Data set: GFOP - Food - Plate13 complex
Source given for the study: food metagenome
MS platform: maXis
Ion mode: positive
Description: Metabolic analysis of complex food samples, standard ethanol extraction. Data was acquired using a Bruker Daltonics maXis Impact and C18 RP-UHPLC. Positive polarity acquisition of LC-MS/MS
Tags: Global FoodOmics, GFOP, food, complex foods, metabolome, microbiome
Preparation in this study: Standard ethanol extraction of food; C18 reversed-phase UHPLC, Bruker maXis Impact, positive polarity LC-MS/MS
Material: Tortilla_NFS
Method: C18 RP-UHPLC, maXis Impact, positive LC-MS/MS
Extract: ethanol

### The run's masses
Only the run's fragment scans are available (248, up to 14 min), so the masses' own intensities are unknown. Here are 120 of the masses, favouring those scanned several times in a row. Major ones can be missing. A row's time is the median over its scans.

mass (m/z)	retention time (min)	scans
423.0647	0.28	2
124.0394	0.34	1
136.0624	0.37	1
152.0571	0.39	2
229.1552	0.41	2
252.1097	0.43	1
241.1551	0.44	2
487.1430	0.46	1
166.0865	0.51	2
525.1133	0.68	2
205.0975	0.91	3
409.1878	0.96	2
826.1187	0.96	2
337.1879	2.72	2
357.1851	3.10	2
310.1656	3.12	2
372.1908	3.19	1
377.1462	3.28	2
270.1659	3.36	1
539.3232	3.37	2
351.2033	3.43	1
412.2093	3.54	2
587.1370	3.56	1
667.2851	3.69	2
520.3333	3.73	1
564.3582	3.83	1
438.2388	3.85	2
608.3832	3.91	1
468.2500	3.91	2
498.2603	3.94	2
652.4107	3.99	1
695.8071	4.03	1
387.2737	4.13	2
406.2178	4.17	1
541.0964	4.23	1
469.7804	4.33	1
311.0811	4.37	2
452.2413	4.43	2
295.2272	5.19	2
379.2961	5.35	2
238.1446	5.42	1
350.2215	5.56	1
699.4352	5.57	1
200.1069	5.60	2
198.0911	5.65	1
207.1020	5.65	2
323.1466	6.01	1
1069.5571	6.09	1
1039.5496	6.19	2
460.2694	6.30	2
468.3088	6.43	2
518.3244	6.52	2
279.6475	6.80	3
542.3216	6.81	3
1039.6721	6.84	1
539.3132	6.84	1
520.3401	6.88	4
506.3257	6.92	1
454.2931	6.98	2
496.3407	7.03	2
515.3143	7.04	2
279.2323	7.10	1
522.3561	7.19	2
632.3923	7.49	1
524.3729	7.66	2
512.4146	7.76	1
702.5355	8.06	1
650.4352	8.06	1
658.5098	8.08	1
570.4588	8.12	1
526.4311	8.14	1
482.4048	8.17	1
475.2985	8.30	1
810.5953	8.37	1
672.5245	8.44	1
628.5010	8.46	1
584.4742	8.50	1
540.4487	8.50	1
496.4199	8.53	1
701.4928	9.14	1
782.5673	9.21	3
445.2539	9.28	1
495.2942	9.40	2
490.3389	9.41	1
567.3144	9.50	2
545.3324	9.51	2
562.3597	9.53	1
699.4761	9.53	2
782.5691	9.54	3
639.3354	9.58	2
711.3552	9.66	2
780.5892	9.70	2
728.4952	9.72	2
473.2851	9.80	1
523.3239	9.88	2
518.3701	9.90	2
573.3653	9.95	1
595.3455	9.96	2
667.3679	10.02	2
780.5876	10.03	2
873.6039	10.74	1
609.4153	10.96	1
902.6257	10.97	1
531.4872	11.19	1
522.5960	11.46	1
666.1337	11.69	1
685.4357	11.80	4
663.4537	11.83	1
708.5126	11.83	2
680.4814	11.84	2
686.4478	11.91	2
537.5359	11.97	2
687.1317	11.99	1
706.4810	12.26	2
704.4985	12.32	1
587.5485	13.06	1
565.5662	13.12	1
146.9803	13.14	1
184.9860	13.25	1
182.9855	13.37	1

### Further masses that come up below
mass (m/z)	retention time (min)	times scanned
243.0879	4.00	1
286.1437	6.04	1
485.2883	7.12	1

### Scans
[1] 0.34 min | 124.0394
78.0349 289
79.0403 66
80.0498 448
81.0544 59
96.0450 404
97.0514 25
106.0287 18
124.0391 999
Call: Assigned ions: 106.0287 C6H4NO+, 96.0450 C5H6NO+, 80.0498 C5H6N+, 78.0349 C5H4N+. [M+H]+ of C6H5NO2, probably nicotinic acid, O=C(O)c1cccnc1. (p = 0.89). Class: Pyridines and derivatives.
Chance of each structure for C6H5NO2 [M+H]+: nicotinic acid, O=C(O)c1cccnc1 89%; something else 11%

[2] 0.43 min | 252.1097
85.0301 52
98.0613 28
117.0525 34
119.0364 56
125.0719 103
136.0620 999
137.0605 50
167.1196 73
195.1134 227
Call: Peaks explained: 136.0620 C5H6N5+, 125.0719 C6H9N2O+. Tentatively Deoxyadenosine, Nc1ncnc2c1ncn2C1CC(O)C(CO)O1 or a related isomer (C10H13N5O3, [M+H]+). (p = 0.67).
Chance of each structure for C10H13N5O3 [M+H]+: Deoxyadenosine, Nc1ncnc2c1ncn2C1CC(O)C(CO)O1 41%; 5'-deoxyadenosine, CC1OC(n2cnc3c(N)ncnc32)C(O)C1O 6%; cordycepin, Nc1ncnc2c1ncn2C1OC(CO)CC1O 5%; something else 48%

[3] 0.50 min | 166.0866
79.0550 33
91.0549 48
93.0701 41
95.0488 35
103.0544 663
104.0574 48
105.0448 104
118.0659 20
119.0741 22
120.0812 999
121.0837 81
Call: Assigned product ions: 120.0812 C8H10N+, 103.0544 C8H7+, 91.0549 C7H7+. Phenylalanine, C9H11NO2, [M+H]+, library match (level 2). SMILES NC(Cc1ccccc1)C(=O)O

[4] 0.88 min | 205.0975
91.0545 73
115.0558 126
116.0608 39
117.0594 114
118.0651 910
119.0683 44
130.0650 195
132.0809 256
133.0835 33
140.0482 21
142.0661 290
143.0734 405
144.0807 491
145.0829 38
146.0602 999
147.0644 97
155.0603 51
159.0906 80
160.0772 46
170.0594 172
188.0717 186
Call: Losses: C2H5NO2 (glycine) to 130.0650. Characteristic ions: 130.0650 indolylmethyl (quinolinium). C11H12N2O2, seen as [M+H]+. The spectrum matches Tryptophan, c1ccc2[nH]cc(CC(N)C(=O)O)c2c1 (MSI level 2).

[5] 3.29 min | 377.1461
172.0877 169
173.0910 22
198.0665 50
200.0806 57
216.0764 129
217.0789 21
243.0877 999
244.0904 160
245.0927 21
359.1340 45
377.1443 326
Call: Peaks explained: 216.0764 C11H10N3O2+, 198.0665 C11H8N3O+, 172.0877 C10H10N3+. [M+H]+, C17H20N4O6, Cc1cc2nc3c(O)nc(=O)nc-3n(CC(O)C(O)C(O)CO)c2cc1C, Riboflavin [level 2]. Compound class: Pteridines and derivatives.

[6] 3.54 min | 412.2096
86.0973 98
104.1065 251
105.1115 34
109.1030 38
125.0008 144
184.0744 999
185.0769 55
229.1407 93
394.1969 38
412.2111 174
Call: Fragment formulas: 184.0744 C5H15NO4P+, 125.0008 C2H6O4P+, 104.1065 C5H14NO+, 86.0973 C5H12N+. A weak lead: LPC 9:1;O, C17H34NO8P, [M+H]+. (p = 0.74)

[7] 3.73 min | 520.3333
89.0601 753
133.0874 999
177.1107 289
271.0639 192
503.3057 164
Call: Assigned product ions: 503.3057 C22H47O12+, 89.0601 C4H9O2+. [M+NH4]+ of C22H46O12, probably undecaethylene glycol, OCCOCCOCCOCCOCCOCCOCCOCCOCCOCCOCCO.

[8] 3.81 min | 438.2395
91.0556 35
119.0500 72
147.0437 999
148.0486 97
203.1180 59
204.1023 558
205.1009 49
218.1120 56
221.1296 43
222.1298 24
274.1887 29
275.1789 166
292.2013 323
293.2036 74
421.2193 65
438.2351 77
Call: Losses: C9H6O2 (a coumaroyl unit) to 292.2013. Diagnostic: 147.0437 coumaroyl acylium. Formula C25H31N3O4, ion [M+H]+. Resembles Dicoumaroyl Spermidine (C(CNCCCCNC(=O)C=Cc1ccc(O)cc1)CNC(=O)C=Cc1ccc(O)cc1) but not peak for peak; possibly an isomer.

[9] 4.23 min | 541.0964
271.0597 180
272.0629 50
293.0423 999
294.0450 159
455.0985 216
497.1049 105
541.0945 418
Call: Likely Malonylgenistin, O=C(O)CC(=O)OCC1OC(Oc2cc(O)c3c(=O)c(-c4ccc(O)cc4)coc3c2)C(O)C(O)C1O or a close isomer (C24H22O13, [M+Na]+). (p = 0.75).
Chance of each structure for C24H22O13 [M+Na]+: Malonylgenistin, O=C(O)CC(=O)OCC1OC(Oc2cc(O)c3c(=O)c(-c4ccc(O)cc4)coc3c2)C(O)C(O)C1O 23%; O=C(O)CC(=O)OCC1OC(Oc2cc(O)c3c(=O)cc(-c4ccc(O)cc4)oc3c2)C(O)C(O)C1O 16%; something else 61%

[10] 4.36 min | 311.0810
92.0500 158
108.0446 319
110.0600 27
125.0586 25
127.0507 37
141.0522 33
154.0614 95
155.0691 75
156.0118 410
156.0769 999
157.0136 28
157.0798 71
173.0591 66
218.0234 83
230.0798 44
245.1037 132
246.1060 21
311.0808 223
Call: Assigned product ions: 156.0769 C6H10N3O2+, 156.0118 C6H6NO2S+. [M+H]+ of C12H14N4O4S, probably Sulfadimethoxine, COc1cc(NS(=O)(=O)c2ccc(N)cc2)nc(OC)n1. (p = 0.79).
Chance of each structure for C12H14N4O4S [M+H]+: Sulfadimethoxine, COc1cc(NS(=O)(=O)c2ccc(N)cc2)nc(OC)n1 79%; sulphamoprine, COc1cc(OC)nc(NS(=O)(=O)c2ccc(N)cc2)n1 9%; Sulfadoxine, COc1ncnc(NS(=O)(=O)c2ccc(N)cc2)c1OC 5%; something else 7%

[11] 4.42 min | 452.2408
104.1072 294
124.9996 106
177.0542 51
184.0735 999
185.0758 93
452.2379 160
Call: Assigned product ions: 184.0735 C5H15NO4P+, 177.0542 C10H9O3+, 124.9996 C2H6O4P+, 104.1072 C5H14NO+. A weak lead: LPC 12:2;O, C20H38NO8P, [M+H]+. (p = 0.80)

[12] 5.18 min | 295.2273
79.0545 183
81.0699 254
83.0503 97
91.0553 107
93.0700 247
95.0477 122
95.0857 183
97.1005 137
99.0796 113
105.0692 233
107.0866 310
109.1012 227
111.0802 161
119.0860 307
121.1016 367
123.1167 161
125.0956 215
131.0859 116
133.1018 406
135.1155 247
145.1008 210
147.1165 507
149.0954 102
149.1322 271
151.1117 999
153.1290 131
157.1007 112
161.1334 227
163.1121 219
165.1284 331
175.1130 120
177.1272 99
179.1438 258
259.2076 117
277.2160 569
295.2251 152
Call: Fragment formulas: 277.2160 C18H29O2+, 151.1117 C10H15O+. A weak lead: FA 18:3;O, C18H30O3, [M+H]+. (p = 0.68)

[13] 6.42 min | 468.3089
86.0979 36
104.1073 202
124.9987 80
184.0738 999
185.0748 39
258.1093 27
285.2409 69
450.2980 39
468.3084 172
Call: Fragment formulas: 184.0738 C5H15NO4P+, 104.1073 C5H14NO+. Fragments are those of a lysophosphatidylcholine. Mass fits LPC 14:0, C22H46NO7P, as [M+H]+.

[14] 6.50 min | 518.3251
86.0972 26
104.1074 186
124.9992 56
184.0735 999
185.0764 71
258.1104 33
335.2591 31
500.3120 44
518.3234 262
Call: Assigned ions: 184.0735 C5H15NO4P+, 124.9992 C2H6O4P+, 104.1074 C5H14NO+. Fragments are those of a lysophosphatidylcholine. Mass fits LPC 18:3, C26H48NO7P, as [M+H]+.

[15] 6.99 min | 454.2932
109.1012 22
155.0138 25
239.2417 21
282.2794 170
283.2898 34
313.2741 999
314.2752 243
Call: Assigned product ions: 313.2741 C19H37O3+, 282.2794 C18H36NO+. Lipid: LPE 16:0 (C21H44NO7P, [M+H]+).

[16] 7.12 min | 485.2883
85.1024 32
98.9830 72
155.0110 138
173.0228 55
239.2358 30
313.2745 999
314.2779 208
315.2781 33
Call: Assigned ions: 313.2745 C19H37O3+, 155.0110 C3H8O5P+. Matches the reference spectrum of LPG 16:0: C22H45O9P, ion [M+H]+. (lysophosphatidylglycerol)

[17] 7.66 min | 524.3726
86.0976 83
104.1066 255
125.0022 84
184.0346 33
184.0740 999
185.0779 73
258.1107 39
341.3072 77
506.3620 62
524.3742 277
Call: Peaks explained: 506.3620 C26H53NO6P+, 184.0740 C5H15NO4P+, 104.1066 C5H14NO+. [M+H]+ of LPC 18:0, C26H54NO7P (rule-based lipid annotation).

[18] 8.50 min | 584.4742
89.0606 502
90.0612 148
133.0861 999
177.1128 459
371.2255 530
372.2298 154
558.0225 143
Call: Assigned product ions: 177.1128 C8H17O4+, 133.0861 C6H13O3+, 89.0606 C4H9O2+. Tentatively CCCCCCCCCCCCCCOCCOCCOCCOCCOCCOCCOCCOCCO or a related isomer (C30H62O9, [M+NH4]+). (p = 0.59) Class: Organooxygen compounds.

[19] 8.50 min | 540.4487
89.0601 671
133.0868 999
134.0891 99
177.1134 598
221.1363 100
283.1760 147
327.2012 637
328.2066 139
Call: Peaks explained: 327.2012 C14H31O8+, 283.1760 C12H27O7+. Tentatively CCCCCCCCCCCCCCOCCOCCOCCOCCOCCOCCOCCO or a related isomer (C28H58O8, [M+NH4]+). (p = 0.59) Class: Organooxygen compounds.

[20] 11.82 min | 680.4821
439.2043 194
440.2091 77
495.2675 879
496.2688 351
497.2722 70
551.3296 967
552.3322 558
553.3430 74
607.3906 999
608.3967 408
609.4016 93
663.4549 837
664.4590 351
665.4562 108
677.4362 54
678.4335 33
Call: Fragments: 607.3906 C38H56O4P+, 551.3296 C34H48O4P+, 495.2675 C30H40O4P+. [M+NH4]+ of C42H63O4P, probably Tris(2,4-di-tert-butylphenyl)phosphate, CC(C)(C)c1ccc(OP(=O)(Oc2ccc(C(C)(C)C)cc2C(C)(C)C)Oc2ccc(C(C)(C)C)cc2C(C)(C)C)c(C(C)(C)C)c1. (p = 0.83). Class: Organic phosphoric acids and derivatives.
Chance of each structure for C42H63O4P [M+NH4]+: Tris(2,4-di-tert-butylphenyl)phosphate, CC(C)(C)c1ccc(OP(=O)(Oc2ccc(C(C)(C)C)cc2C(C)(C)C)Oc2ccc(C(C)(C)C)cc2C(C)(C)C)c(C(C)(C)C)c1 83%; something else 17%

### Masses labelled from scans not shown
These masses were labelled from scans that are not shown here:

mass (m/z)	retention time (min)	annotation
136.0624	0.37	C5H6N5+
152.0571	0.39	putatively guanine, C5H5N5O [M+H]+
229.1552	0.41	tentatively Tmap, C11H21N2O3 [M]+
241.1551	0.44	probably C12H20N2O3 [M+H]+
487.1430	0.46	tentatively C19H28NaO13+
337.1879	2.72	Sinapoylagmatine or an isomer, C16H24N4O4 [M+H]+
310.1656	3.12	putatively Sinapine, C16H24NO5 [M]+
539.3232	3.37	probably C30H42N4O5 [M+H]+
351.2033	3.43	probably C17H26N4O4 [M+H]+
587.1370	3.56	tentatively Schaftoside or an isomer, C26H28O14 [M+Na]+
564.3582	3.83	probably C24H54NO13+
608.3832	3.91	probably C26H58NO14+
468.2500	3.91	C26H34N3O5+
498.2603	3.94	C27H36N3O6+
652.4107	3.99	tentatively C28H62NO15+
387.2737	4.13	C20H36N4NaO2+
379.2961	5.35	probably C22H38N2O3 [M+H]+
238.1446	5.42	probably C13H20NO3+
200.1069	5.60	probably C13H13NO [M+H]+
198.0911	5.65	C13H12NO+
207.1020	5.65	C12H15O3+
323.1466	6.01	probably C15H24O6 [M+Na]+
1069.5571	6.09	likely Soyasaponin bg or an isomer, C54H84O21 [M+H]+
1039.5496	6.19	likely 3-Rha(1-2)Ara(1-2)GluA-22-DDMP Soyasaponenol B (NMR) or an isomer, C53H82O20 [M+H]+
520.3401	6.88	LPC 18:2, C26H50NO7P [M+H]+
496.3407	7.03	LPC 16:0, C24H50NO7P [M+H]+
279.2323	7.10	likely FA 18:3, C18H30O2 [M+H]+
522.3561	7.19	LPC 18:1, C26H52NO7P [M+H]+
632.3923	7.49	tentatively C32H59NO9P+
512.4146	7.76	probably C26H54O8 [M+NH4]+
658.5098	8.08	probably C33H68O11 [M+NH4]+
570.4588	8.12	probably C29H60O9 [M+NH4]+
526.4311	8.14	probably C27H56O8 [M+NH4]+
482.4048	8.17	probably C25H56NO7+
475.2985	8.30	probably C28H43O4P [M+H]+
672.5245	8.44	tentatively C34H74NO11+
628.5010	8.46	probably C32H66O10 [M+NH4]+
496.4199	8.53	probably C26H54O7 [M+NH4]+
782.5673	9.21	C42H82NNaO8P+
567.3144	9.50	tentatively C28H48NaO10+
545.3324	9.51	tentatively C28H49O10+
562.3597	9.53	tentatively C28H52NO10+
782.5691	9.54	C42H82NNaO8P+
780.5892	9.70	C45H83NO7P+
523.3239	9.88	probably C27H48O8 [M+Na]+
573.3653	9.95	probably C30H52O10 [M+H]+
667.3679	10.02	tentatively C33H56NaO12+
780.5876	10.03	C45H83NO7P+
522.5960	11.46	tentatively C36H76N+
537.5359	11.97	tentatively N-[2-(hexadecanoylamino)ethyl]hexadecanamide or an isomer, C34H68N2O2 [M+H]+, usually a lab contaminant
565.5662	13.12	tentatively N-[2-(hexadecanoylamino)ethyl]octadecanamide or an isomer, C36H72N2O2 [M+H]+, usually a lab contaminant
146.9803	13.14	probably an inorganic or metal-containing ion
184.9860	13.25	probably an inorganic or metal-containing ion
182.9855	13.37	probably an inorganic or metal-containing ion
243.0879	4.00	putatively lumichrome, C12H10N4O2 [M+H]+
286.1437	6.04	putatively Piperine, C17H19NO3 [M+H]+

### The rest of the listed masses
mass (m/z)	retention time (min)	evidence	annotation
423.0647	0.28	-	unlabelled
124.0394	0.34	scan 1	likely nicotinic acid, C6H5NO2 [M+H]+
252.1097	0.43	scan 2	tentatively Deoxyadenosine or an isomer, C10H13N5O3 [M+H]+
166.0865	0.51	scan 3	putatively Phenylalanine, C9H11NO2 [M+H]+
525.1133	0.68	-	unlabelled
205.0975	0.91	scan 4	putatively Tryptophan, C11H12N2O2 [M+H]+
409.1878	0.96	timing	probably [2M+H]+ of the molecule that gives 205.0975 (putatively Tryptophan)
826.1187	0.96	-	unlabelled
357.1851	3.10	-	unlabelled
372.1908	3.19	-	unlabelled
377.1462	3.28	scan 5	putatively Riboflavin, C17H20N4O6 [M+H]+
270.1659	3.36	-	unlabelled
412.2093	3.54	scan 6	tentatively LPC 9:1;O, C17H34NO8P [M+H]+
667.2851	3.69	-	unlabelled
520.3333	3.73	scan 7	likely undecaethylene glycol, C22H46O12 [M+NH4]+, usually a lab contaminant
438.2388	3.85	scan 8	tentatively Dicoumaroyl Spermidine or an isomer, C25H31N3O4 [M+H]+
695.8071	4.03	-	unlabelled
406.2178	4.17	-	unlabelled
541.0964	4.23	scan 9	likely Malonylgenistin or an isomer, C24H22O13 [M+Na]+
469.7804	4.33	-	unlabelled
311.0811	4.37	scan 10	likely Sulfadimethoxine, C12H14N4O4S [M+H]+, often an added standard
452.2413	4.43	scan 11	tentatively LPC 12:2;O, C20H38NO8P [M+H]+
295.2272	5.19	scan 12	tentatively FA 18:3;O, C18H30O3 [M+H]+
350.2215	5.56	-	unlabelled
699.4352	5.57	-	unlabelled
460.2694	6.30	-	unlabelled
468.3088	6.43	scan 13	LPC 14:0, C22H46NO7P [M+H]+
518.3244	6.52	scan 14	LPC 18:3, C26H48NO7P [M+H]+
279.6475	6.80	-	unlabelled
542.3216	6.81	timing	probably [M+Na]+ of the molecule that gives 520.3401 (LPC 18:2)
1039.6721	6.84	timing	probably [2M+H]+ of the molecule that gives 520.3401 (LPC 18:2)
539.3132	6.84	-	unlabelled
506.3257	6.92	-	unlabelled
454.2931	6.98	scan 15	LPE 16:0, C21H44NO7P [M+H]+
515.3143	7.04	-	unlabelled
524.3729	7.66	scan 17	LPC 18:0, C26H54NO7P [M+H]+
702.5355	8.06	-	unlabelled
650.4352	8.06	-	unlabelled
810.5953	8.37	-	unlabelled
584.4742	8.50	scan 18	tentatively CCCCCCCCCCCCCCOCCOCCOCCOCCOCCOCCOCCOCCO or an isomer, C30H62O9 [M+NH4]+, usually a lab contaminant
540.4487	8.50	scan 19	tentatively CCCCCCCCCCCCCCOCCOCCOCCOCCOCCOCCOCCO or an isomer, C28H58O8 [M+NH4]+, usually a lab contaminant
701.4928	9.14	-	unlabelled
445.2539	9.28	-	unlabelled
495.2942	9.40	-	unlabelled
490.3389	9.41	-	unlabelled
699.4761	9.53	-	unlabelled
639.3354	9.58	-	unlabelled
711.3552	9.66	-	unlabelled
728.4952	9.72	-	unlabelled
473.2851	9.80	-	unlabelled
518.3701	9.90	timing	probably [M+NH4]+ of the molecule that gives 523.3239 (C27H48O8)
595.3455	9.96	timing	probably [M+Na]+ of the molecule that gives 573.3653 (C30H52O10)
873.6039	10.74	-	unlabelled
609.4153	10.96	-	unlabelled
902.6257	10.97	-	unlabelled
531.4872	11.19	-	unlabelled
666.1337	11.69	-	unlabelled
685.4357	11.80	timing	probably [M+Na]+ of the molecule that gives 680.4814 (likely Tris(2,4-di-tert-butylphenyl)phosphate), usually a lab contaminant
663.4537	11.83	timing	probably [M+H]+ of the molecule that gives 680.4814 (likely Tris(2,4-di-tert-butylphenyl)phosphate), usually a lab contaminant
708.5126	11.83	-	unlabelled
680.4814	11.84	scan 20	likely Tris(2,4-di-tert-butylphenyl)phosphate, C42H63O4P [M+NH4]+, usually a lab contaminant
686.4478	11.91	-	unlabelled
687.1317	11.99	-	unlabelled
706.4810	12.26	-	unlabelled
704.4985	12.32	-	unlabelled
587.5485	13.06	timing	probably [M+Na]+ of the molecule that gives 565.5662 (tentatively N-[2-(hexadecanoylamino)ethyl]octadecanamide or an isomer), usually a lab contaminant
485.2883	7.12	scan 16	putatively LPG 16:0, C22H45O9P [M+H]+

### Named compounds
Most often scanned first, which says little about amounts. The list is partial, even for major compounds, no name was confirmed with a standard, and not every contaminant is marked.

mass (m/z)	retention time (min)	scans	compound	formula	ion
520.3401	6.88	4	LPC 18:2	C26H50NO7P	[M+H]+
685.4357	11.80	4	likely Tris(2,4-di-tert-butylphenyl)phosphate, usually a lab contaminant	C42H63O4P	probably [M+Na]+
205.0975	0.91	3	putatively Tryptophan	C11H12N2O2	[M+H]+
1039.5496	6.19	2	likely 3-Rha(1-2)Ara(1-2)GluA-22-DDMP Soyasaponenol B (NMR) or an isomer	C53H82O20	[M+H]+
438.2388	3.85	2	tentatively Dicoumaroyl Spermidine or an isomer	C25H31N3O4	[M+H]+
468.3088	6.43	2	LPC 14:0	C22H46NO7P	[M+H]+
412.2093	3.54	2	tentatively LPC 9:1;O	C17H34NO8P	[M+H]+
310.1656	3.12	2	putatively Sinapine	C16H24NO5	[M]+
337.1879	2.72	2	Sinapoylagmatine or an isomer	C16H24N4O4	[M+H]+
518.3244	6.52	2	LPC 18:3	C26H48NO7P	[M+H]+
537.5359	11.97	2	tentatively N-[2-(hexadecanoylamino)ethyl]hexadecanamide or an isomer, usually a lab contaminant	C34H68N2O2	[M+H]+
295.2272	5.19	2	tentatively FA 18:3;O	C18H30O3	[M+H]+
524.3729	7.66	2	LPC 18:0	C26H54NO7P	[M+H]+
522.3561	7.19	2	LPC 18:1	C26H52NO7P	[M+H]+
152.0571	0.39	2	putatively guanine	C5H5N5O	[M+H]+
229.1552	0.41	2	tentatively Tmap	C11H21N2O3	[M]+
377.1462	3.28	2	putatively Riboflavin	C17H20N4O6	[M+H]+
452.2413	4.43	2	tentatively LPC 12:2;O	C20H38NO8P	[M+H]+
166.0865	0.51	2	putatively Phenylalanine	C9H11NO2	[M+H]+
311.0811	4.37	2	likely Sulfadimethoxine, often an added standard	C12H14N4O4S	[M+H]+
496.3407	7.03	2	LPC 16:0	C24H50NO7P	[M+H]+
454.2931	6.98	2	LPE 16:0	C21H44NO7P	[M+H]+
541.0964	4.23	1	likely Malonylgenistin or an isomer	C24H22O13	[M+Na]+
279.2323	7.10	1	likely FA 18:3	C18H30O2	[M+H]+
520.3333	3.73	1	likely undecaethylene glycol, usually a lab contaminant	C22H46O12	[M+NH4]+
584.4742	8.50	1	tentatively CCCCCCCCCCCCCCOCCOCCOCCOCCOCCOCCOCCOCCO or an isomer, usually a lab contaminant	C30H62O9	[M+NH4]+
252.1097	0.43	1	tentatively Deoxyadenosine or an isomer	C10H13N5O3	[M+H]+
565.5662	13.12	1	tentatively N-[2-(hexadecanoylamino)ethyl]octadecanamide or an isomer, usually a lab contaminant	C36H72N2O2	[M+H]+
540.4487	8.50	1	tentatively CCCCCCCCCCCCCCOCCOCCOCCOCCOCCOCCOCCO or an isomer, usually a lab contaminant	C28H58O8	[M+NH4]+
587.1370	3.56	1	tentatively Schaftoside or an isomer	C26H28O14	[M+Na]+
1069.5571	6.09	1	likely Soyasaponin bg or an isomer	C54H84O21	[M+H]+
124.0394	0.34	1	likely nicotinic acid	C6H5NO2	[M+H]+
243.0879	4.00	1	putatively lumichrome	C12H10N4O2	[M+H]+
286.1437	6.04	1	putatively Piperine	C17H19NO3	[M+H]+
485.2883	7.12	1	putatively LPG 16:0	C22H45O9P	[M+H]+